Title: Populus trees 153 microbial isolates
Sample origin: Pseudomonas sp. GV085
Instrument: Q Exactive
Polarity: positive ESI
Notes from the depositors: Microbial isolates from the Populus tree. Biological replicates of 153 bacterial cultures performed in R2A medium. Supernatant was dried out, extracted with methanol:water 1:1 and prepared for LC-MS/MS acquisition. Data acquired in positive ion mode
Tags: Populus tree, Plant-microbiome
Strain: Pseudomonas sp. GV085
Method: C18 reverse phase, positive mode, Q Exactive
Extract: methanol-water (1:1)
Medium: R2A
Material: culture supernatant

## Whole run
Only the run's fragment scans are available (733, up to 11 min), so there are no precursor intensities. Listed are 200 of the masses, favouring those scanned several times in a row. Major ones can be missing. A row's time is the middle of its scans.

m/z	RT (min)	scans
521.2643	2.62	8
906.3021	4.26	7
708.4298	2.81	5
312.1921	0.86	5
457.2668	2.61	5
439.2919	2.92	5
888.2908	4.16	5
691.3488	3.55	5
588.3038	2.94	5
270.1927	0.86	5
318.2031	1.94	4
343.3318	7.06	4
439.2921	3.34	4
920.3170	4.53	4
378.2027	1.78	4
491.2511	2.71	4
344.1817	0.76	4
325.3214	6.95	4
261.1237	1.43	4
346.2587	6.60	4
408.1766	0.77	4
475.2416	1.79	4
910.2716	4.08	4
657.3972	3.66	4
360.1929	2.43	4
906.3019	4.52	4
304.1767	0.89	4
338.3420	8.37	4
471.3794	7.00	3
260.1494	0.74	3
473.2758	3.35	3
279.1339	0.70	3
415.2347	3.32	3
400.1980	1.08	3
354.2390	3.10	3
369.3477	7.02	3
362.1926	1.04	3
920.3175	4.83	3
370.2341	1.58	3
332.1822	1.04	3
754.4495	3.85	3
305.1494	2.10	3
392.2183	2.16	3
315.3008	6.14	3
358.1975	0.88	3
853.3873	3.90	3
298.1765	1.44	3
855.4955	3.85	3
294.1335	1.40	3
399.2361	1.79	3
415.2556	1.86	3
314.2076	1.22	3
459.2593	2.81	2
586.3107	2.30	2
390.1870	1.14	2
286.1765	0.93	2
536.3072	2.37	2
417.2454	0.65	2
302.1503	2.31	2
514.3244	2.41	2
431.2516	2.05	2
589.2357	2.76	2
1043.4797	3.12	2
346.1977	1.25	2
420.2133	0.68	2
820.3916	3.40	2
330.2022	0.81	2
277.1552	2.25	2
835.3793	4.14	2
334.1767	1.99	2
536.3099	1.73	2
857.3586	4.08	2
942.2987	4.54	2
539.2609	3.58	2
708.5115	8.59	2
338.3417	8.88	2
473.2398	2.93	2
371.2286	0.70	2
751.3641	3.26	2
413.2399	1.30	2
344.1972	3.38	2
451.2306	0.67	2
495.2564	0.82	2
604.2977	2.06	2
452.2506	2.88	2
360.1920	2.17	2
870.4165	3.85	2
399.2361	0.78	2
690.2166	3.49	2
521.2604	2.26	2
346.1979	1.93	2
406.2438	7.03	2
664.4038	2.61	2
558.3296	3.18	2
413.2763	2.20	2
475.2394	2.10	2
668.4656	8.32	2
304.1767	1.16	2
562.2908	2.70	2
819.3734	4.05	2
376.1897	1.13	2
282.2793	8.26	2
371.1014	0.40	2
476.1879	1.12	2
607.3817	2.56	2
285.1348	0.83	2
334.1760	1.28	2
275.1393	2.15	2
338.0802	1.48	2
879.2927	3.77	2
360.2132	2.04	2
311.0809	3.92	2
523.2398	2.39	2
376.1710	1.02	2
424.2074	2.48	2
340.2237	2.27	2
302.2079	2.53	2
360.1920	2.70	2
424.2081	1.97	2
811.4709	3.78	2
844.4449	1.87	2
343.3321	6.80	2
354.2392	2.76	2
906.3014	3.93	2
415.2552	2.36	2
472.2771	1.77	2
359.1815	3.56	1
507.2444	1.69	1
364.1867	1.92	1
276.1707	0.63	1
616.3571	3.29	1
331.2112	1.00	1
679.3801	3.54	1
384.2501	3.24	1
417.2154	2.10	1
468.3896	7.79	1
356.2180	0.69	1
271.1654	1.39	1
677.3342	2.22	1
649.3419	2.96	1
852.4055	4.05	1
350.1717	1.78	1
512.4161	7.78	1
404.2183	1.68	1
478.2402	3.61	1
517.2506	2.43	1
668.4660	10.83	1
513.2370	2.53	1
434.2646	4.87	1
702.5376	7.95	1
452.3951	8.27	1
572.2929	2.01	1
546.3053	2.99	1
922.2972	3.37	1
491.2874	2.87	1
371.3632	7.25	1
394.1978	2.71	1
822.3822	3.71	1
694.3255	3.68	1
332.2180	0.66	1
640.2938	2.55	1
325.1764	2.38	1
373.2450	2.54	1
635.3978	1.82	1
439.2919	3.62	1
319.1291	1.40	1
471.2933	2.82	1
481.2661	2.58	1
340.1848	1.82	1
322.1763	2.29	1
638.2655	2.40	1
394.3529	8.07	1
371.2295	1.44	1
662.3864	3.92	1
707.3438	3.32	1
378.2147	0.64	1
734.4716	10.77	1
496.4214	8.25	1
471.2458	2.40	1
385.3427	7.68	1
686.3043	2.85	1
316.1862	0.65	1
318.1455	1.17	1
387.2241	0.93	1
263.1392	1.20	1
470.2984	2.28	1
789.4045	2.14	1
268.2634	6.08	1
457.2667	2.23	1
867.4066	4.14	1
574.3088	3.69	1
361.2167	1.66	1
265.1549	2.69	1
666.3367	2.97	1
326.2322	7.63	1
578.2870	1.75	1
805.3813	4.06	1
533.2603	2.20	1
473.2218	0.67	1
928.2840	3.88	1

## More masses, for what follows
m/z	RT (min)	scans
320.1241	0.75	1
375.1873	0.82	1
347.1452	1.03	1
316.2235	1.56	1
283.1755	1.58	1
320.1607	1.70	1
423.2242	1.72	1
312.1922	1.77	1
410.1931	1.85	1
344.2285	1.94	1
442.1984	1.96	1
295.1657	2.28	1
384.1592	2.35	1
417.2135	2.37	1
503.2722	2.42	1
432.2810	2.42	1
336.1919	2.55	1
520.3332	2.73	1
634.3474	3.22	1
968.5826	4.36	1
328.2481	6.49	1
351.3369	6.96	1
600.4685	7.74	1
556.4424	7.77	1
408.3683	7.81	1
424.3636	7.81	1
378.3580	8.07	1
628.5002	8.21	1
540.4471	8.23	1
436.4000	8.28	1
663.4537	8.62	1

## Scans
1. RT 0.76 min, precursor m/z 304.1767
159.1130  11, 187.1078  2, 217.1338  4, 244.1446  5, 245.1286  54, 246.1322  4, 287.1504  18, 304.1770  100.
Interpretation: [M+H]+ of C15H21N5O2; probably N=C(N)NCCCC1NC(=O)C(Cc2ccccc2)NC1=O or a near isomer. Estimated probability 0.73. Class: Carboxylic acids and derivatives.
Peak assignments:
m/z 159.1130 C7H15N2O2+
m/z 217.1338 C13H17N2O+ loss of C2H5N3O
m/z 244.1446 C14H18N3O+ loss of CH4N2O
m/z 245.1286 C14H17N2O2+ loss of CH5N3
m/z 287.1504 C15H19N4O2+ loss of NH3
m/z 304.1770 C15H22N5O2+ precursor

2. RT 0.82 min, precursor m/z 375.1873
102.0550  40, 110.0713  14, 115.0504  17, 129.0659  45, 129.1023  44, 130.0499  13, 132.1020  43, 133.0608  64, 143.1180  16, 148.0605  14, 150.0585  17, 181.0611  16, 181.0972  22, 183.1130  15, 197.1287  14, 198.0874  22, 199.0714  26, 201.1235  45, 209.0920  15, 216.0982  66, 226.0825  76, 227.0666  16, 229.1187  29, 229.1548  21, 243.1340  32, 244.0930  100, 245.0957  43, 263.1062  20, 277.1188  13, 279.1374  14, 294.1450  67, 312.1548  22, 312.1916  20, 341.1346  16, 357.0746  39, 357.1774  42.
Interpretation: [M+H]+ of C15H26N4O7; a weak lead is Glu-Asn-Ile, CCC(C)C(NC(=O)C(CC(N)=O)NC(=O)C(N)CCC(=O)O)C(=O)O or something close to it. Estimated probability 0.51.
Peak assignments:
m/z 102.0550 C4H8NO2+
m/z 110.0713 C5H8N3+
m/z 115.0504 C4H7N2O2+
m/z 129.0659 C5H9N2O2+
m/z 130.0499 C5H8NO3+
m/z 132.1020 C6H14NO2+
m/z 133.0608 C4H9N2O3+
m/z 143.1180 C7H15N2O+
m/z 148.0605 C5H10NO4+
m/z 181.0611 C8H9N2O3+
m/z 181.0972 C9H13N2O2+
m/z 183.1130 C9H15N2O2+
m/z 197.1287 C10H17N2O2+
m/z 198.0874 C8H12N3O3+
m/z 199.0714 C8H11N2O4+
m/z 201.1235 C9H17N2O3+
m/z 209.0920 C10H13N2O3+
m/z 216.0982 C8H14N3O4+
m/z 226.0825 C9H12N3O4+
m/z 227.0666 C9H11N2O5+
m/z 229.1187 C10H17N2O4+
m/z 229.1548 C11H21N2O3+
m/z 243.1340 C11H19N2O4+
m/z 244.0930 C9H14N3O5+
m/z 277.1188 C14H17N2O4+
m/z 294.1450 C14H20N3O4+
m/z 312.1548 C14H22N3O5+ loss of CH5NO2
m/z 357.1774 C15H25N4O6+ loss of H2O

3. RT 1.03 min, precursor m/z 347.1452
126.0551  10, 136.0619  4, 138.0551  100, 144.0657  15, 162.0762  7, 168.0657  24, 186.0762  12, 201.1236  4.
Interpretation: [M+H-H2O]+ of C14H24N2O9; probably (NAM)-A, CC(=O)NC1C(O)OC(CO)C(O)C1OC(C)C(=O)NC(C)C(=O)O or a near isomer. Estimated probability 0.77. Class: Organooxygen compounds.
Candidates for C14H24N2O9 [M+H-H2O]+, with the chance of each:
49% (NAM)-A, CC(=O)NC1C(O)OC(CO)C(O)C1OC(C)C(=O)NC(C)C(=O)O
51% something else
Peak assignments:
m/z 126.0551 C6H8NO2+
m/z 138.0551 C7H8NO2+
m/z 144.0657 C6H10NO3+
m/z 162.0762 C6H12NO4+
m/z 168.0657 C8H10NO3+
m/z 186.0762 C8H12NO4+
m/z 201.1236 C9H17N2O3+

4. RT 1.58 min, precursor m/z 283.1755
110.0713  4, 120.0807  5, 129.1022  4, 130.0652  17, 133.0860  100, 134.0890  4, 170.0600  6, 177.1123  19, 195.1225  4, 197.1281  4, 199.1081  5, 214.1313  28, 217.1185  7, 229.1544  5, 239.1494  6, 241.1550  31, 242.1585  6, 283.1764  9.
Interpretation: [M+H]+ of C12H26O7; best candidate, uncertain: Hexaethylene glycol, OCCOCCOCCOCCOCCOCCO. Estimated probability 0.62.
Candidates for C12H26O7 [M+H]+, with the chance of each:
62% Hexaethylene glycol, OCCOCCOCCOCCOCCOCCO
38% something else
Peak assignments:
m/z 133.0860 C6H13O3+
m/z 177.1123 C8H17O4+
m/z 195.1225 C8H19O5+ loss of C4H8O2
m/z 239.1494 C10H23O6+ loss of C2H4O
m/z 283.1764 C12H27O7+ precursor

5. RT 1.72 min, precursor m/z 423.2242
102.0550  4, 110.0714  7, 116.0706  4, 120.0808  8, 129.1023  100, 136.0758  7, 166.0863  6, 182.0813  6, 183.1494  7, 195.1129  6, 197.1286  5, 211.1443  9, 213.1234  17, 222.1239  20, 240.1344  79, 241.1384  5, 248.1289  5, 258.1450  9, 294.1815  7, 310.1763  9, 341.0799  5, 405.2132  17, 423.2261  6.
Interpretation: [M+H]+ of C20H30N4O6; a weak lead is Glu-Lys-Phe, NCCCCC(NC(=O)C(N)CCC(=O)O)C(=O)NC(Cc1ccccc1)C(=O)O or something close to it. Estimated probability 0.50.
Candidates for C20H30N4O6 [M+H]+, with the chance of each:
22% Glu-Lys-Phe, NCCCCC(NC(=O)C(N)CCC(=O)O)C(=O)NC(Cc1ccccc1)C(=O)O
78% something else
Peak assignments:
m/z 102.0550 C4H8NO2+
m/z 110.0714 C5H8N3+
m/z 116.0706 C5H10NO2+
m/z 136.0758 C8H10NO+
m/z 166.0863 C9H12NO2+
m/z 182.0813 C9H12NO3+
m/z 183.1494 C10H19N2O+
m/z 195.1129 C10H15N2O2+
m/z 197.1286 C10H17N2O2+
m/z 211.1443 C11H19N2O2+
m/z 213.1234 C10H17N2O3+
m/z 222.1239 C11H16N3O2+
m/z 240.1344 C11H18N3O3+
m/z 248.1289 C14H18NO3+
m/z 258.1450 C11H20N3O4+
m/z 294.1815 C15H24N3O3+
m/z 310.1763 C15H24N3O4+
m/z 405.2132 C20H29N4O5+ loss of H2O
m/z 423.2261 C20H31N4O6+ precursor

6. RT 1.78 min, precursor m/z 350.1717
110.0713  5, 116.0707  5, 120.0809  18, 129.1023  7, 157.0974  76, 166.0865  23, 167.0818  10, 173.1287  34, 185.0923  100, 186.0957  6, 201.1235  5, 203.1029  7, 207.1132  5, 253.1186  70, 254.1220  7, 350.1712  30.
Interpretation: [M+H]+ of C17H23N3O5; a weak lead is Pro-Ser-Phe, O=C(O)C(Cc1ccccc1)NC(=O)C(CO)NC(=O)C1CCCN1 or something close to it. Estimated probability 0.52. Class: Polypeptides.
Candidates for C17H23N3O5 [M+H]+, with the chance of each:
35% Pro-Ser-Phe, O=C(O)C(Cc1ccccc1)NC(=O)C(CO)NC(=O)C1CCCN1
65% something else
Peak assignments:
m/z 110.0713 C5H8N3+
m/z 116.0707 C5H10NO2+
m/z 157.0974 C7H13N2O2+
m/z 166.0865 C9H12NO2+
m/z 167.0818 C8H11N2O2+
m/z 173.1287 C8H17N2O2+
m/z 185.0923 C8H13N2O3+
m/z 201.1235 C9H17N2O3+
m/z 203.1029 C8H15N2O4+
m/z 207.1132 C11H15N2O2+
m/z 253.1186 C12H17N2O4+ loss of C5H7NO
m/z 350.1712 C17H24N3O5+ precursor

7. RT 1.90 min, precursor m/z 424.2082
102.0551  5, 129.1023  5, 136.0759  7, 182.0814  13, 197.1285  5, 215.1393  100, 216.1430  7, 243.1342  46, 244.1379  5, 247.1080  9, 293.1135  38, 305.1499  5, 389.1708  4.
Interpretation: [M+H]+ of C20H29N3O7; a weak lead is Ile-Tyr-Glu, CCC(C)C(N)C(=O)NC(Cc1ccc(O)cc1)C(=O)NC(CCC(=O)O)C(=O)O or something close to it. Estimated probability 0.52.
Peak assignments:
m/z 102.0551 C4H8NO2+
m/z 136.0759 C8H10NO+
m/z 182.0814 C9H12NO3+
m/z 197.1285 C10H17N2O2+
m/z 215.1393 C10H19N2O3+
m/z 243.1342 C11H19N2O4+
m/z 247.1080 C13H15N2O3+
m/z 293.1135 C14H17N2O5+
m/z 305.1499 C16H21N2O4+
m/z 389.1708 C20H25N2O6+ loss of H2O + NH3

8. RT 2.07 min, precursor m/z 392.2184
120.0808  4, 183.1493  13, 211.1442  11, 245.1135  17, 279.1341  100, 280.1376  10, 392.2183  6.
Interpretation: [M+H]+ of C20H29N3O5; a weak lead is Ile-Pro-Tyr, CCC(C)C(N)C(=O)N1CCCC1C(=O)NC(Cc1ccc(O)cc1)C(=O)O or something close to it. Estimated probability 0.52. Class: Carboxylic acids and derivatives.
Candidates for C20H29N3O5 [M+H]+, with the chance of each:
16% Ile-Pro-Tyr, CCC(C)C(N)C(=O)N1CCCC1C(=O)NC(Cc1ccc(O)cc1)C(=O)O
11% Leu-Pro-Tyr, CC(C)CC(N)C(=O)N1CCCC1C(=O)NC(Cc1ccc(O)cc1)C(=O)O
73% something else
Peak assignments:
m/z 183.1493 C10H19N2O+
m/z 211.1442 C11H19N2O2+
m/z 245.1135 C10H17N2O5+
m/z 279.1341 C14H19N2O4+
m/z 392.2183 C20H30N3O5+ precursor

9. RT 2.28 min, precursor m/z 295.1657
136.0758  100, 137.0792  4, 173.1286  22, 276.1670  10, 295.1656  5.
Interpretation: Level 3: C15H22N2O4 | [M+H]+ | H-Tyr-Leu-OH or isomer | CC(C)CC(NC(=O)C(N)Cc1ccc(O)cc1)C(=O)O The isomer H-Tyr-Ile-OH (CCC(C)C(NC(=O)C(N)Cc1ccc(O)cc1)C(=O)O) fits about as well. Belongs to Carboxylic acids and derivatives.
Peak assignments:
m/z 136.0758 C8H10NO+
m/z 295.1656 C15H23N2O4+ precursor

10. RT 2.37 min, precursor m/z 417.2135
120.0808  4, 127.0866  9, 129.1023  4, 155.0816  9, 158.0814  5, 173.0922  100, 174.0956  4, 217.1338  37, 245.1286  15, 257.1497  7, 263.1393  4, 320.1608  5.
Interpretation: [M+H]+ of C21H28N4O5; a weak lead is O=C(O)CNC(=O)C1CCCN1C(=O)C(Cc1ccccc1)NC(=O)C1CCCN1 or something close to it. Estimated probability 0.53.
Peak assignments:
m/z 127.0866 C6H11N2O+
m/z 155.0816 C7H11N2O2+
m/z 158.0814 C7H12NO3+
m/z 173.0922 C7H13N2O3+
m/z 217.1338 C13H17N2O+
m/z 245.1286 C14H17N2O2+
m/z 257.1497 C12H21N2O4+
m/z 263.1393 C14H19N2O3+
m/z 320.1608 C16H22N3O4+ loss of C5H7NO

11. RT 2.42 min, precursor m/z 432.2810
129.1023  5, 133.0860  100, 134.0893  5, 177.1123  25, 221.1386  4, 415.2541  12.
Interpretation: Likely Nonaethylene glycol, OCCOCCOCCOCCOCCOCCOCCOCCOCCO (C18H38O10, [M+NH4]+). Estimated probability 0.90. Class: Organooxygen compounds.
Candidates for C18H38O10 [M+NH4]+, with the chance of each:
90% Nonaethylene glycol, OCCOCCOCCOCCOCCOCCOCCOCCOCCO
10% something else
Peak assignments:
m/z 133.0860 C6H13O3+ (*CCOCCOCCO)
m/z 177.1123 C8H17O4+ (*CCOCCOCCOCCO)
m/z 221.1386 C10H21O5+ (*CCOCCOCCOCCOCCO)
m/z 415.2541 C18H39O10+ loss of NH3

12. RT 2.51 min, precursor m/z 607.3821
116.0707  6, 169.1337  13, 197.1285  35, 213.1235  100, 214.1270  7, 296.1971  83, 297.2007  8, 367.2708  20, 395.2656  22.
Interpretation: [M+H]+ of C30H50N6O7; a weak lead is CC(C)C(NC(=O)C1CCCN1)C(=O)NC(C(=O)NC(C(=O)N1CCCC1C(=O)N1CCCC1C(=O)O)C(C)C)C(C)C or something close to it. Estimated probability 0.65. Class: Polypeptides.
Peak assignments:
m/z 116.0707 C5H10NO2+
m/z 169.1337 C9H17N2O+
m/z 197.1285 C10H17N2O2+
m/z 213.1235 C10H17N2O3+
m/z 296.1971 C15H26N3O3+
m/z 395.2656 C20H35N4O4+

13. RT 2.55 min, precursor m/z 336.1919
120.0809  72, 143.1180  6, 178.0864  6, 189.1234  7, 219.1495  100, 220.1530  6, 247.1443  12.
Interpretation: [M+H]+ of C17H25N3O4; a weak lead is Phe-Val-Ala, CC(NC(=O)C(NC(=O)C(N)Cc1ccccc1)C(C)C)C(=O)O or something close to it. Estimated probability 0.51.
Candidates for C17H25N3O4 [M+H]+, with the chance of each:
21% Phe-Val-Ala, CC(NC(=O)C(NC(=O)C(N)Cc1ccccc1)C(C)C)C(=O)O
79% something else
Peak assignments:
m/z 143.1180 C7H15N2O+
m/z 178.0864 C10H12NO2+
m/z 189.1234 C8H17N2O3+
m/z 219.1495 C13H19N2O+
m/z 247.1443 C14H19N2O2+ loss of C3H7NO2

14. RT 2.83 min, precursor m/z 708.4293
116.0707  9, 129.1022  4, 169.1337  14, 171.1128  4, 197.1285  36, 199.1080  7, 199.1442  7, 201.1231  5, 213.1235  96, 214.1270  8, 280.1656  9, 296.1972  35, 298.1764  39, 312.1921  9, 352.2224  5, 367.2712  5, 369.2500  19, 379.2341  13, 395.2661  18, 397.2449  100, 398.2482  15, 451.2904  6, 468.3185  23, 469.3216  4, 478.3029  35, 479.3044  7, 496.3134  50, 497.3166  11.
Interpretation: [M+H]+ of C34H57N7O9; probably CC(C)C(NC(=O)C(NC(=O)C1CCCN1C(=O)C(N)C(C)O)C(C)C)C(=O)NC(C(=O)N1CCCC1C(=O)N1CCCC1C(=O)O)C(C)C or a near isomer. Estimated probability 0.80. Class: Polypeptides.
Peak assignments:
m/z 116.0707 C5H10NO2+
m/z 169.1337 C9H17N2O+
m/z 171.1128 C8H15N2O2+
m/z 197.1285 C10H17N2O2+
m/z 199.1080 C9H15N2O3+
m/z 199.1442 C10H19N2O2+
m/z 201.1231 C9H17N2O3+
m/z 213.1235 C10H17N2O3+
m/z 280.1656 C14H22N3O3+
m/z 296.1972 C15H26N3O3+
m/z 298.1764 C14H24N3O4+
m/z 352.2224 C18H30N3O4+
m/z 367.2712 C19H35N4O3+
m/z 395.2661 C20H35N4O4+
m/z 496.3134 C24H42N5O6+

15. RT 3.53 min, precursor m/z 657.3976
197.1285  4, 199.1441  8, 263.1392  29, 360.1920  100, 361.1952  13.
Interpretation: [M+H]+ of C34H52N6O7; probably CC(C)C(N)C(=O)NC(C(=O)NC(C(=O)N1CCCC1C(=O)N1CCCC1C(=O)NC(Cc1ccccc1)C(=O)O)C(C)C)C(C)C or a near isomer. Estimated probability 0.72. Class: Polypeptides.
Peak assignments:
m/z 197.1285 C10H17N2O2+
m/z 199.1441 C10H19N2O2+
m/z 263.1392 C14H19N2O3+
m/z 360.1920 C19H26N3O4+

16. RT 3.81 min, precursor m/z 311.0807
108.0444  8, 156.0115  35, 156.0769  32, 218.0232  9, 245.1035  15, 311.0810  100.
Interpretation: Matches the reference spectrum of Sulfadimethoxine. Formula C12H14N4O4S, ion [M+H]+, structure c1cc(S(=O)(=O)Nc2cc(OC)nc(OC)n2)ccc1N. (Benzene and substituted derivatives).
Peak assignments:
m/z 108.0444 C6H6NO+
m/z 156.0115 C6H6NO2S+ (*S(=O)(=O)c1ccc(N)cc1)
m/z 156.0769 C6H10N3O2+ (*Nc1cc(OC)nc(OC)n1)
m/z 218.0232 C6H8N3O4S+ (*S(=O)(=O)Nc1cc(OC)nc(OC)n1)
m/z 245.1035 C12H13N4O2+ loss of H2O2S
m/z 311.0810 C12H15N4O4S+ precursor

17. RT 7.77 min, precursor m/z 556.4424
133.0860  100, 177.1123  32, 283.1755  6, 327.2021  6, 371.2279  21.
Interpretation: [M+NH4]+ of C28H58O9; a weak lead is Octaethylene glycol monododecyl ether, CCCCCCCCCCCCOCCOCCOCCOCCOCCOCCOCCOCCO or something close to it. Estimated probability 0.67. Class: Organooxygen compounds.
Peak assignments:
m/z 133.0860 C6H13O3+
m/z 177.1123 C8H17O4+
m/z 283.1755 C12H27O7+
m/z 327.2021 C14H31O8+
m/z 371.2279 C16H35O9+

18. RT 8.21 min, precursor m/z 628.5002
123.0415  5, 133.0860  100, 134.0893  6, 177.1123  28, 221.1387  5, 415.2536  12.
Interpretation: [M+NH4]+ of C32H66O10; a weak lead is CCCCCCCCCCCCCCOCCOCCOCCOCCOCCOCCOCCOCCOCCO or something close to it. Estimated probability 0.51. Class: Organooxygen compounds.
Peak assignments:
m/z 133.0860 C6H13O3+
m/z 177.1123 C8H17O4+
m/z 221.1387 C10H21O5+
m/z 415.2536 C18H39O10+

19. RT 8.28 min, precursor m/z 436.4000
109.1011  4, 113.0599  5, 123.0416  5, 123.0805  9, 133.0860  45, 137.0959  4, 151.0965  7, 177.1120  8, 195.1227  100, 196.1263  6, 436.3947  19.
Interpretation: [M+NH4]+ of C24H50O5; a weak lead is 2-[2-[2-(2-hexadecoxyethoxy)ethoxy]ethoxy]ethanol, CCCCCCCCCCCCCCCCOCCOCCOCCOCCO or something close to it. Estimated probability 0.68. Class: Organooxygen compounds.
Peak assignments:
m/z 109.1011 C8H13+
m/z 113.0599 C6H9O2+
m/z 123.0805 C8H11O+
m/z 137.0959 C9H13O+
m/z 151.0965 C6H15O4+
m/z 195.1227 C8H19O5+
m/z 436.3947 C24H54NO5+ precursor

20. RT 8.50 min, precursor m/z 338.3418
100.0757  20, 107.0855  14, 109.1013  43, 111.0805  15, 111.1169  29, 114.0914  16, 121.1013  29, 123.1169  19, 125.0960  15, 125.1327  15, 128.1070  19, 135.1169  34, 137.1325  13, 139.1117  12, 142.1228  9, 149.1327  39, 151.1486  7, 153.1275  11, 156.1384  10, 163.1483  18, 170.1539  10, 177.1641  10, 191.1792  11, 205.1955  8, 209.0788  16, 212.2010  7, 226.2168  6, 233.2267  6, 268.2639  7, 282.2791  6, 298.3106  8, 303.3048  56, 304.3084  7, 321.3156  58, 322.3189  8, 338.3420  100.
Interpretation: C22H43NO, seen as [M+H]+: FA 22:1 amide. Class: fatty acid amide.
Peak assignments:
m/z 109.1013 C8H13+
m/z 111.1169 C8H15+
m/z 114.0914 C6H12NO+
m/z 121.1013 C9H13+
m/z 123.1169 C9H15+
m/z 125.1327 C9H17+
m/z 128.1070 C7H14NO+
m/z 135.1169 C10H15+
m/z 137.1325 C10H17+
m/z 139.1117 C9H15O+
m/z 142.1228 C8H16NO+
m/z 149.1327 C11H17+
m/z 151.1486 C11H19+
m/z 153.1275 C10H17O+
m/z 156.1384 C9H18NO+
m/z 163.1483 C12H19+
m/z 170.1539 C10H20NO+
m/z 177.1641 C13H21+
m/z 212.2010 C13H26NO+
m/z 226.2168 C14H28NO+
m/z 268.2639 C17H34NO+ loss of C5H10
m/z 282.2791 C18H36NO+ loss of C4H8
m/z 303.3048 C22H39+ loss of H2O + NH3
m/z 321.3156 C22H41O+ loss of NH3
m/z 338.3420 C22H44NO+ precursor

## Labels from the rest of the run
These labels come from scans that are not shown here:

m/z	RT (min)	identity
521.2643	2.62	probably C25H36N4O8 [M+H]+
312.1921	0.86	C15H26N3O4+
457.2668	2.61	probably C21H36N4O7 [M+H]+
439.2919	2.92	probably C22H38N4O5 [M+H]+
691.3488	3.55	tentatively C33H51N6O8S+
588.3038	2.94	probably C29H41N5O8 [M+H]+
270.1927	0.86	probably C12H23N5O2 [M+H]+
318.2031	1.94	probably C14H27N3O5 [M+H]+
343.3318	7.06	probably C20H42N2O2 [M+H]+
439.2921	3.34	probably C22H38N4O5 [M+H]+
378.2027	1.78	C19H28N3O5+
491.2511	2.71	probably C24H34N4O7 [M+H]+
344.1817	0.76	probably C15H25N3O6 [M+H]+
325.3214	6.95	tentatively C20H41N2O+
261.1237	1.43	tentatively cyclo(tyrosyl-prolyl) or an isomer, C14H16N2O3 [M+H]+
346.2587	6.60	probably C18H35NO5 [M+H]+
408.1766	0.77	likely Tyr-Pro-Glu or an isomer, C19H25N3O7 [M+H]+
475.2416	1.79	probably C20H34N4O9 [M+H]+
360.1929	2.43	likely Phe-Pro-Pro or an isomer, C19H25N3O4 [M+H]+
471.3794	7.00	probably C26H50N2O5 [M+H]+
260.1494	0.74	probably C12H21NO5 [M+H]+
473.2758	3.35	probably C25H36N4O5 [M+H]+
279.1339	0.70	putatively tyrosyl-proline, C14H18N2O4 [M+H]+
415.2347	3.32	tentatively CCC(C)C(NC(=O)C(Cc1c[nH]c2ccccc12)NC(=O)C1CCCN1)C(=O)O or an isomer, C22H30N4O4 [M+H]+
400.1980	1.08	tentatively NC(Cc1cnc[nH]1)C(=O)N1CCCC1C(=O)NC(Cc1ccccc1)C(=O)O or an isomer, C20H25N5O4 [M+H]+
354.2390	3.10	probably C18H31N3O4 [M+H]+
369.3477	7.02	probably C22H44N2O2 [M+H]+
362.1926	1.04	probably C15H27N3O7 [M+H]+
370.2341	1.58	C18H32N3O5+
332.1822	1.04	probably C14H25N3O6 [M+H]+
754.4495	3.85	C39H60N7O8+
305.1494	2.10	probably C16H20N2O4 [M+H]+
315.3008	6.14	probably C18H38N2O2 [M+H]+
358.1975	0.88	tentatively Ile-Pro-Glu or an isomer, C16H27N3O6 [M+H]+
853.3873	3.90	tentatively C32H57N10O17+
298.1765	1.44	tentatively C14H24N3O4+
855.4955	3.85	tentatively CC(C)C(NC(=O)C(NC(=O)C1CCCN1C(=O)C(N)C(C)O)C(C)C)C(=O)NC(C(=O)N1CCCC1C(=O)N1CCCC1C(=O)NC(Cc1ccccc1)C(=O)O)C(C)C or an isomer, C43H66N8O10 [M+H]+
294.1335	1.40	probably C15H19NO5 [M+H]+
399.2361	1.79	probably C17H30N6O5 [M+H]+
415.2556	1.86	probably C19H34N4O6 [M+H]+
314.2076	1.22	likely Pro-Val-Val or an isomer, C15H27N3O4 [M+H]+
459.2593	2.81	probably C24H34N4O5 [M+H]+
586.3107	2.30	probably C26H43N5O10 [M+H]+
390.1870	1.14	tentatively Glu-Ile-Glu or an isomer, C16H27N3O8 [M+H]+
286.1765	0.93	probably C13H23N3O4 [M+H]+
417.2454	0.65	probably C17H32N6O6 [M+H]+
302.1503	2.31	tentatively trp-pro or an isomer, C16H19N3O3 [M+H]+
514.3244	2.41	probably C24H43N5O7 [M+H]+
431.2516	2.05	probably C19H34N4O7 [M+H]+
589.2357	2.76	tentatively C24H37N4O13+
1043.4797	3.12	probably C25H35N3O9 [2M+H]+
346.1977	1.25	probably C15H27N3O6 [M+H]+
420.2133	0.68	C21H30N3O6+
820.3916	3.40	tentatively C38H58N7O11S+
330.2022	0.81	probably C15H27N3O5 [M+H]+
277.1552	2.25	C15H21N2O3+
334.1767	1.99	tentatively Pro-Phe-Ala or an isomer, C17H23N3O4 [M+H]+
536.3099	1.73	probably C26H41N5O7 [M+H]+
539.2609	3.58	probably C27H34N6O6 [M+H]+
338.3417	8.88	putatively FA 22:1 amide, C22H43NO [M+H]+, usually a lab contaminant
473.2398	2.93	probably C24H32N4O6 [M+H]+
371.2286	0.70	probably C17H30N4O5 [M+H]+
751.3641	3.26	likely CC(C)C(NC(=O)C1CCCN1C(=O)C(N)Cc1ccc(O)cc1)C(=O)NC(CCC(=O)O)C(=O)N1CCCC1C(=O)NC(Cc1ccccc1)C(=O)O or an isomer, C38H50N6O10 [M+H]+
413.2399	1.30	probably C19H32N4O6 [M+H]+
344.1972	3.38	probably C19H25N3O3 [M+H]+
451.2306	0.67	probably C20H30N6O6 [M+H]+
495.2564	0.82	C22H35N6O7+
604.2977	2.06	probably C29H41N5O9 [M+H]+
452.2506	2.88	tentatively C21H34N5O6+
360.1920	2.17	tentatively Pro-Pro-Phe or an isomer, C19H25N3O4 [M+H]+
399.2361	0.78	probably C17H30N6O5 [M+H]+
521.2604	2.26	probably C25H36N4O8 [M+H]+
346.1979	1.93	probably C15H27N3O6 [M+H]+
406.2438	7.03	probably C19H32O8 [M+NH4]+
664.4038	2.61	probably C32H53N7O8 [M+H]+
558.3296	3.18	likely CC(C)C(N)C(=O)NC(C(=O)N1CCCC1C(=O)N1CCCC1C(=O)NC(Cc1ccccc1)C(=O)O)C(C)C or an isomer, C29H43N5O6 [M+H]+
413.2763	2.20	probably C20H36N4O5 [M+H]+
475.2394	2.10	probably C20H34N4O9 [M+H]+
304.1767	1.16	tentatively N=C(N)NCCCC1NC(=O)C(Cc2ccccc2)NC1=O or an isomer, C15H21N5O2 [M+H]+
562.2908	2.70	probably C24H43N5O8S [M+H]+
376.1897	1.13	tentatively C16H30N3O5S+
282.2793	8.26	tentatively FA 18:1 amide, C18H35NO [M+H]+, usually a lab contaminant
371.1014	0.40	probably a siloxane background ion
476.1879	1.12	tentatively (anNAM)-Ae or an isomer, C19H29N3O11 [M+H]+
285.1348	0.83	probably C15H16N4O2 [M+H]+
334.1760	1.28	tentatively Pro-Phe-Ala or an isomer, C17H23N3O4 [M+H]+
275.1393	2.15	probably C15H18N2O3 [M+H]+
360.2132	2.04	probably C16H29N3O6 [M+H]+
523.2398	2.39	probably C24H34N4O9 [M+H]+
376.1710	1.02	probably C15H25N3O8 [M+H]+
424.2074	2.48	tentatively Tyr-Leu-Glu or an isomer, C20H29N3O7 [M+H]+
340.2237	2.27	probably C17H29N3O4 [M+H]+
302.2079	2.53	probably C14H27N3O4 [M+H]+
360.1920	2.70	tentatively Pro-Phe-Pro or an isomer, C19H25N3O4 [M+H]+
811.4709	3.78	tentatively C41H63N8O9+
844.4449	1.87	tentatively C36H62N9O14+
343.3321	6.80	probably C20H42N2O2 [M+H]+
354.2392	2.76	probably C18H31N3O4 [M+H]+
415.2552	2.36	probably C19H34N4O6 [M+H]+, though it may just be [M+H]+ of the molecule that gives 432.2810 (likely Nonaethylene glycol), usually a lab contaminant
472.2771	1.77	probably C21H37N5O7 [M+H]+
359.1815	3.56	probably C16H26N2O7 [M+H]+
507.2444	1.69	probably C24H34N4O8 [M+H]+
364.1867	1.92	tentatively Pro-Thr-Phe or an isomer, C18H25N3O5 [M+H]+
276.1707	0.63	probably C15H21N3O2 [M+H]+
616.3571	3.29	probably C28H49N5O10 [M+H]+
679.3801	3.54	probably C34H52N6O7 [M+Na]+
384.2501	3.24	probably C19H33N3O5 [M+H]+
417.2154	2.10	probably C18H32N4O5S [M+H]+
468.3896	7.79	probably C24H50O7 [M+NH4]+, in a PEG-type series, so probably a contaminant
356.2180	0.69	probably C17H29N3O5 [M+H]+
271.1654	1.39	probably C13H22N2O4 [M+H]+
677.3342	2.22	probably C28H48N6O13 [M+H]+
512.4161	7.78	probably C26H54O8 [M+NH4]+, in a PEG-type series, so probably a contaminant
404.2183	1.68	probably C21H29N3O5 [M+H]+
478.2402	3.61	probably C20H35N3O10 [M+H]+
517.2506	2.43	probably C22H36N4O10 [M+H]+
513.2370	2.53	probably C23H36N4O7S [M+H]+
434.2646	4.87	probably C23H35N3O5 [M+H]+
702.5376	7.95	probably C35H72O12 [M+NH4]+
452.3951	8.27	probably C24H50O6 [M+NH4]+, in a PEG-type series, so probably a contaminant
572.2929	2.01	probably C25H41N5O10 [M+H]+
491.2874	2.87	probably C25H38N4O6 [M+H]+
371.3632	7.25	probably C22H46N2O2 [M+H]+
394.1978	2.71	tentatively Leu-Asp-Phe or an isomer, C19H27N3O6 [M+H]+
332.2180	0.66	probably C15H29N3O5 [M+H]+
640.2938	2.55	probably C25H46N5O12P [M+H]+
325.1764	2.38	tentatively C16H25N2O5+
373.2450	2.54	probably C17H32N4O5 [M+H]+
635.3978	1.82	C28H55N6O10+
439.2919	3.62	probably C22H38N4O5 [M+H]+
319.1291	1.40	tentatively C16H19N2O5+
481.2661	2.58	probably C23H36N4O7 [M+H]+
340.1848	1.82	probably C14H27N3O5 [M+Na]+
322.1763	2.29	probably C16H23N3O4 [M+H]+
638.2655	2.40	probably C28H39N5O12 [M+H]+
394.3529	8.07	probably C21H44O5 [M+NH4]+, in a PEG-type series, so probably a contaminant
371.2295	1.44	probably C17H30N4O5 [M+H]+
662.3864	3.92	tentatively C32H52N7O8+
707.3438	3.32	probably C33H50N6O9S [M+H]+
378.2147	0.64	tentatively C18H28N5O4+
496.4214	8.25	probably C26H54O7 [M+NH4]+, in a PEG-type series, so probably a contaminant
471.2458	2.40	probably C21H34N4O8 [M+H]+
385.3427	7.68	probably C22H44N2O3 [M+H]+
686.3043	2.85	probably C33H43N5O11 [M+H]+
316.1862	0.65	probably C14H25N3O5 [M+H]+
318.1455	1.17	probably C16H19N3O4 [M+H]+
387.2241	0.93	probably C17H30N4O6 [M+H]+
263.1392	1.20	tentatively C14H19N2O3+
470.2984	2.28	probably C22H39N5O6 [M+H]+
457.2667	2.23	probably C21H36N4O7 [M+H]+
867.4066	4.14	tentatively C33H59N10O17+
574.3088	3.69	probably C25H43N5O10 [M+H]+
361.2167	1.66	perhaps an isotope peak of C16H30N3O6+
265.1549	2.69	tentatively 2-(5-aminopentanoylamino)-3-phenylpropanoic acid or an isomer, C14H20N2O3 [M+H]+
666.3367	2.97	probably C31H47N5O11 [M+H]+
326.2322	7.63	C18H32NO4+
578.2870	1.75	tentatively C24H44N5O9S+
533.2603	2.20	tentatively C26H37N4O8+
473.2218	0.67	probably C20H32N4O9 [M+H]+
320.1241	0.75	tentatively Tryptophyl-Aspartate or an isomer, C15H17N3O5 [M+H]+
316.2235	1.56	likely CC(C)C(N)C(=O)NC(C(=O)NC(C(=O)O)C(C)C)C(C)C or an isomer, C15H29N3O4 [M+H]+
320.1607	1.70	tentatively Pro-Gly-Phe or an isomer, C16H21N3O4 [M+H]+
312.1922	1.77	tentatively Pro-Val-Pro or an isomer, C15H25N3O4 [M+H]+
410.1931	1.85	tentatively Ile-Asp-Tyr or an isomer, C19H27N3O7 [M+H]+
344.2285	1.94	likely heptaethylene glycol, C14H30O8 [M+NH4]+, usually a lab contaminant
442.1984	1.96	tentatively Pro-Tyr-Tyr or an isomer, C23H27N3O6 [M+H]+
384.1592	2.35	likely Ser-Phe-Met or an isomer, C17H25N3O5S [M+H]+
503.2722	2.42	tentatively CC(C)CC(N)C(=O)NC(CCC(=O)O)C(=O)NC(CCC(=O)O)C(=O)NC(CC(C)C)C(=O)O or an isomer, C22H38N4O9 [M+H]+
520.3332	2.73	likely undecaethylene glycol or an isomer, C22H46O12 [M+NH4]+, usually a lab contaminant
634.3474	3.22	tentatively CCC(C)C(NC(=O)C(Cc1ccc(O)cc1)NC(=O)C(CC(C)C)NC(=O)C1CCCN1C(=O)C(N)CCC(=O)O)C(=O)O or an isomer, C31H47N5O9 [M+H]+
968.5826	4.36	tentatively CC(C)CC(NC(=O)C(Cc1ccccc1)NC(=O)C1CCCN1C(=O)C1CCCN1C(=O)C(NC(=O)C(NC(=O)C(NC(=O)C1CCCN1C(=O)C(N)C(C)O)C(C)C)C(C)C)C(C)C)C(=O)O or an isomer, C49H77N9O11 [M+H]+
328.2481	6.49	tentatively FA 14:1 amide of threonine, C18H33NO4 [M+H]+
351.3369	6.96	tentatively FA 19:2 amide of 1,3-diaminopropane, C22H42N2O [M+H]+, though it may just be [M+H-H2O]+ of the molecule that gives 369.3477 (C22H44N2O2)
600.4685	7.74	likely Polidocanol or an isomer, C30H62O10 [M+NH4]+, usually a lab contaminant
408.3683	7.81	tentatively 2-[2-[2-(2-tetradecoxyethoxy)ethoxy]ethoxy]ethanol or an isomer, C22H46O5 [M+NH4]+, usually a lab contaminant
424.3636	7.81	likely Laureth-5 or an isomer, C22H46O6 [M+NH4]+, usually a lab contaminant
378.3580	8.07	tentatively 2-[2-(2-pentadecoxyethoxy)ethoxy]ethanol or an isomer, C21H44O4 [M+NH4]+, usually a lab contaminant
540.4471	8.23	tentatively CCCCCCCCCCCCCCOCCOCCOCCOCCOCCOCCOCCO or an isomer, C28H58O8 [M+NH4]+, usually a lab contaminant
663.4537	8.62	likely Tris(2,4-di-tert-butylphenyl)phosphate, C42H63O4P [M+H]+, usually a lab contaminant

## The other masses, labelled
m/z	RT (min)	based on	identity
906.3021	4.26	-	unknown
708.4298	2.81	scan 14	likely CC(C)C(NC(=O)C(NC(=O)C1CCCN1C(=O)C(N)C(C)O)C(C)C)C(=O)NC(C(=O)N1CCCC1C(=O)N1CCCC1C(=O)O)C(C)C or an isomer, C34H57N7O9 [M+H]+
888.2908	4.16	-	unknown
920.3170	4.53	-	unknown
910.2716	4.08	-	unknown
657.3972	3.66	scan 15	likely CC(C)C(N)C(=O)NC(C(=O)NC(C(=O)N1CCCC1C(=O)N1CCCC1C(=O)NC(Cc1ccccc1)C(=O)O)C(C)C)C(C)C or an isomer, C34H52N6O7 [M+H]+
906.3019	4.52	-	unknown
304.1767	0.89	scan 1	likely N=C(N)NCCCC1NC(=O)C(Cc2ccccc2)NC1=O or an isomer, C15H21N5O2 [M+H]+
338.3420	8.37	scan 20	putatively FA 22:1 amide, C22H43NO [M+H]+, usually a lab contaminant
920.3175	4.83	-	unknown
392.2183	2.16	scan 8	tentatively Ile-Pro-Tyr or an isomer, C20H29N3O5 [M+H]+
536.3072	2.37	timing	probably [M+Na]+ of the molecule that gives 514.3244 (C24H43N5O7)
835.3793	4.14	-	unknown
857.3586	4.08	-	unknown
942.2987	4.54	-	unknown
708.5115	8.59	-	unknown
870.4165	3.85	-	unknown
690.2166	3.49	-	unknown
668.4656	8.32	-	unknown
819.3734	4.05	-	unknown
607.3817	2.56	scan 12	tentatively CC(C)C(NC(=O)C1CCCN1)C(=O)NC(C(=O)NC(C(=O)N1CCCC1C(=O)N1CCCC1C(=O)O)C(C)C)C(C)C or an isomer, C30H50N6O7 [M+H]+
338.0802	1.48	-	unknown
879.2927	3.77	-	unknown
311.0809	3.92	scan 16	putatively Sulfadimethoxine, C12H14N4O4S [M+H]+, often an added standard
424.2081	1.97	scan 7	tentatively Ile-Tyr-Glu or an isomer, C20H29N3O7 [M+H]+
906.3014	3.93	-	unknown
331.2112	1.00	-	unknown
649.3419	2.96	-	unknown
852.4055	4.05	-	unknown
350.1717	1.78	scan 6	tentatively Pro-Ser-Phe or an isomer, C17H23N3O5 [M+H]+
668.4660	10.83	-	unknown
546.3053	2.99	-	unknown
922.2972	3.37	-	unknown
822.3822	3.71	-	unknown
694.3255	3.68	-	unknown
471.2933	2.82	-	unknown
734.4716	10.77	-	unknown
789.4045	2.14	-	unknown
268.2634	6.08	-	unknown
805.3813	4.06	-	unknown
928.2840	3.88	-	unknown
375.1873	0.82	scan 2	tentatively Glu-Asn-Ile or an isomer, C15H26N4O7 [M+H]+
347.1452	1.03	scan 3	likely (NAM)-A or an isomer, C14H24N2O9 [M+H-H2O]+
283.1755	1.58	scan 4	tentatively Hexaethylene glycol, C12H26O7 [M+H]+, usually a lab contaminant
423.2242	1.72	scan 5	tentatively Glu-Lys-Phe or an isomer, C20H30N4O6 [M+H]+
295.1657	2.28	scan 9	tentatively H-Tyr-Leu-OH or an isomer, C15H22N2O4 [M+H]+
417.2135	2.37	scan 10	tentatively O=C(O)CNC(=O)C1CCCN1C(=O)C(Cc1ccccc1)NC(=O)C1CCCN1 or an isomer, C21H28N4O5 [M+H]+
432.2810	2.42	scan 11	likely Nonaethylene glycol, C18H38O10 [M+NH4]+, usually a lab contaminant
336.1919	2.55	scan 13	tentatively Phe-Val-Ala or an isomer, C17H25N3O4 [M+H]+
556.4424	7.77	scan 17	tentatively Octaethylene glycol monododecyl ether or an isomer, C28H58O9 [M+NH4]+, usually a lab contaminant
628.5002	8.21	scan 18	tentatively CCCCCCCCCCCCCCOCCOCCOCCOCCOCCOCCOCCOCCOCCO or an isomer, C32H66O10 [M+NH4]+, usually a lab contaminant
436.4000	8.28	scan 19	tentatively 2-[2-[2-(2-hexadecoxyethoxy)ethoxy]ethoxy]ethanol or an isomer, C24H50O5 [M+NH4]+, usually a lab contaminant

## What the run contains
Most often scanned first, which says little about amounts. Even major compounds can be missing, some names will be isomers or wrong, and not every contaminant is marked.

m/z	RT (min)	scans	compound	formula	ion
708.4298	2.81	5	likely CC(C)C(NC(=O)C(NC(=O)C1CCCN1C(=O)C(N)C(C)O)C(C)C)C(=O)NC(C(=O)N1CCCC1C(=O)N1CCCC1C(=O)O)C(C)C or an isomer	C34H57N7O9	[M+H]+
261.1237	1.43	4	tentatively cyclo(tyrosyl-prolyl) or an isomer	C14H16N2O3	[M+H]+
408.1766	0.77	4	likely Tyr-Pro-Glu or an isomer	C19H25N3O7	[M+H]+
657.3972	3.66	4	likely CC(C)C(N)C(=O)NC(C(=O)NC(C(=O)N1CCCC1C(=O)N1CCCC1C(=O)NC(Cc1ccccc1)C(=O)O)C(C)C)C(C)C or an isomer	C34H52N6O7	[M+H]+
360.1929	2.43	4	likely Phe-Pro-Pro or an isomer	C19H25N3O4	[M+H]+
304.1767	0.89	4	likely N=C(N)NCCCC1NC(=O)C(Cc2ccccc2)NC1=O or an isomer	C15H21N5O2	[M+H]+
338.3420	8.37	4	putatively FA 22:1 amide, usually a lab contaminant	C22H43NO	[M+H]+
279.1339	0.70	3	putatively tyrosyl-proline	C14H18N2O4	[M+H]+
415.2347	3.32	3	tentatively CCC(C)C(NC(=O)C(Cc1c[nH]c2ccccc12)NC(=O)C1CCCN1)C(=O)O or an isomer	C22H30N4O4	[M+H]+
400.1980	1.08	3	tentatively NC(Cc1cnc[nH]1)C(=O)N1CCCC1C(=O)NC(Cc1ccccc1)C(=O)O or an isomer	C20H25N5O4	[M+H]+
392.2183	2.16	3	tentatively Ile-Pro-Tyr or an isomer	C20H29N3O5	[M+H]+
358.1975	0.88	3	tentatively Ile-Pro-Glu or an isomer	C16H27N3O6	[M+H]+
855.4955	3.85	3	tentatively CC(C)C(NC(=O)C(NC(=O)C1CCCN1C(=O)C(N)C(C)O)C(C)C)C(=O)NC(C(=O)N1CCCC1C(=O)N1CCCC1C(=O)NC(Cc1ccccc1)C(=O)O)C(C)C or an isomer	C43H66N8O10	[M+H]+
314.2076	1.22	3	likely Pro-Val-Val or an isomer	C15H27N3O4	[M+H]+
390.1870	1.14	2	tentatively Glu-Ile-Glu or an isomer	C16H27N3O8	[M+H]+
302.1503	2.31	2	tentatively trp-pro or an isomer	C16H19N3O3	[M+H]+
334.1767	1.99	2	tentatively Pro-Phe-Ala or an isomer	C17H23N3O4	[M+H]+
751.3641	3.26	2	likely CC(C)C(NC(=O)C1CCCN1C(=O)C(N)Cc1ccc(O)cc1)C(=O)NC(CCC(=O)O)C(=O)N1CCCC1C(=O)NC(Cc1ccccc1)C(=O)O or an isomer	C38H50N6O10	[M+H]+
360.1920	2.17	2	tentatively Pro-Pro-Phe or an isomer	C19H25N3O4	[M+H]+
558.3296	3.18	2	likely CC(C)C(N)C(=O)NC(C(=O)N1CCCC1C(=O)N1CCCC1C(=O)NC(Cc1ccccc1)C(=O)O)C(C)C or an isomer	C29H43N5O6	[M+H]+
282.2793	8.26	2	tentatively FA 18:1 amide, usually a lab contaminant	C18H35NO	[M+H]+
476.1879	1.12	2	tentatively (anNAM)-Ae or an isomer	C19H29N3O11	[M+H]+
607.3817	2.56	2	tentatively CC(C)C(NC(=O)C1CCCN1)C(=O)NC(C(=O)NC(C(=O)N1CCCC1C(=O)N1CCCC1C(=O)O)C(C)C)C(C)C or an isomer	C30H50N6O7	[M+H]+
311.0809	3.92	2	putatively Sulfadimethoxine, often an added standard	C12H14N4O4S	[M+H]+
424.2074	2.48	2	tentatively Tyr-Leu-Glu or an isomer	C20H29N3O7	[M+H]+
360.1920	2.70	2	tentatively Pro-Phe-Pro or an isomer	C19H25N3O4	[M+H]+
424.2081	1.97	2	tentatively Ile-Tyr-Glu or an isomer	C20H29N3O7	[M+H]+
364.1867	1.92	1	tentatively Pro-Thr-Phe or an isomer	C18H25N3O5	[M+H]+
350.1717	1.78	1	tentatively Pro-Ser-Phe or an isomer	C17H23N3O5	[M+H]+
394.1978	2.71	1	tentatively Leu-Asp-Phe or an isomer	C19H27N3O6	[M+H]+
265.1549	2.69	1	tentatively 2-(5-aminopentanoylamino)-3-phenylpropanoic acid or an isomer	C14H20N2O3	[M+H]+
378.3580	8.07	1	tentatively 2-[2-(2-pentadecoxyethoxy)ethoxy]ethanol or an isomer, usually a lab contaminant	C21H44O4	[M+NH4]+
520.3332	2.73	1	likely undecaethylene glycol or an isomer, usually a lab contaminant	C22H46O12	[M+NH4]+
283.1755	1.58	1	tentatively Hexaethylene glycol, usually a lab contaminant	C12H26O7	[M+H]+
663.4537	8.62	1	likely Tris(2,4-di-tert-butylphenyl)phosphate, usually a lab contaminant	C42H63O4P	[M+H]+
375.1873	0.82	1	tentatively Glu-Asn-Ile or an isomer	C15H26N4O7	[M+H]+
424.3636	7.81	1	likely Laureth-5 or an isomer, usually a lab contaminant	C22H46O6	[M+NH4]+
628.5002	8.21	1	tentatively CCCCCCCCCCCCCCOCCOCCOCCOCCOCCOCCOCCOCCOCCO or an isomer, usually a lab contaminant	C32H66O10	[M+NH4]+
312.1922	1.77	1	tentatively Pro-Val-Pro or an isomer	C15H25N3O4	[M+H]+
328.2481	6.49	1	tentatively FA 14:1 amide of threonine	C18H33NO4	[M+H]+
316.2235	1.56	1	likely CC(C)C(N)C(=O)NC(C(=O)NC(C(=O)O)C(C)C)C(C)C or an isomer	C15H29N3O4	[M+H]+
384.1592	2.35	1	likely Ser-Phe-Met or an isomer	C17H25N3O5S	[M+H]+
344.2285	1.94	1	likely heptaethylene glycol, usually a lab contaminant	C14H30O8	[M+NH4]+
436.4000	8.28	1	tentatively 2-[2-[2-(2-hexadecoxyethoxy)ethoxy]ethoxy]ethanol or an isomer, usually a lab contaminant	C24H50O5	[M+NH4]+
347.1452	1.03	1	likely (NAM)-A or an isomer	C14H24N2O9	[M+H-H2O]+
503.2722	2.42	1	tentatively CC(C)CC(N)C(=O)NC(CCC(=O)O)C(=O)NC(CCC(=O)O)C(=O)NC(CC(C)C)C(=O)O or an isomer	C22H38N4O9	[M+H]+
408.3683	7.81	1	tentatively 2-[2-[2-(2-tetradecoxyethoxy)ethoxy]ethoxy]ethanol or an isomer, usually a lab contaminant	C22H46O5	[M+NH4]+
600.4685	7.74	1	likely Polidocanol or an isomer, usually a lab contaminant	C30H62O10	[M+NH4]+
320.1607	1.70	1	tentatively Pro-Gly-Phe or an isomer	C16H21N3O4	[M+H]+
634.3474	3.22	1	tentatively CCC(C)C(NC(=O)C(Cc1ccc(O)cc1)NC(=O)C(CC(C)C)NC(=O)C1CCCN1C(=O)C(N)CCC(=O)O)C(=O)O or an isomer	C31H47N5O9	[M+H]+
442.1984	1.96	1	tentatively Pro-Tyr-Tyr or an isomer	C23H27N3O6	[M+H]+
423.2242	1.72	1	tentatively Glu-Lys-Phe or an isomer	C20H30N4O6	[M+H]+
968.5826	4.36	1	tentatively CC(C)CC(NC(=O)C(Cc1ccccc1)NC(=O)C1CCCN1C(=O)C1CCCN1C(=O)C(NC(=O)C(NC(=O)C(NC(=O)C1CCCN1C(=O)C(N)C(C)O)C(C)C)C(C)C)C(C)C)C(=O)O or an isomer	C49H77N9O11	[M+H]+
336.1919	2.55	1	tentatively Phe-Val-Ala or an isomer	C17H25N3O4	[M+H]+
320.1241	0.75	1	tentatively Tryptophyl-Aspartate or an isomer	C15H17N3O5	[M+H]+
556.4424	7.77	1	tentatively Octaethylene glycol monododecyl ether or an isomer, usually a lab contaminant	C28H58O9	[M+NH4]+
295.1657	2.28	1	tentatively H-Tyr-Leu-OH or an isomer	C15H22N2O4	[M+H]+
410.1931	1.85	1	tentatively Ile-Asp-Tyr or an isomer	C19H27N3O7	[M+H]+
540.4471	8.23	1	tentatively CCCCCCCCCCCCCCOCCOCCOCCOCCOCCOCCOCCO or an isomer, usually a lab contaminant	C28H58O8	[M+NH4]+
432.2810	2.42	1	likely Nonaethylene glycol, usually a lab contaminant	C18H38O10	[M+NH4]+
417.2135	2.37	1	tentatively O=C(O)CNC(=O)C1CCCN1C(=O)C(Cc1ccccc1)NC(=O)C1CCCN1 or an isomer	C21H28N4O5	[M+H]+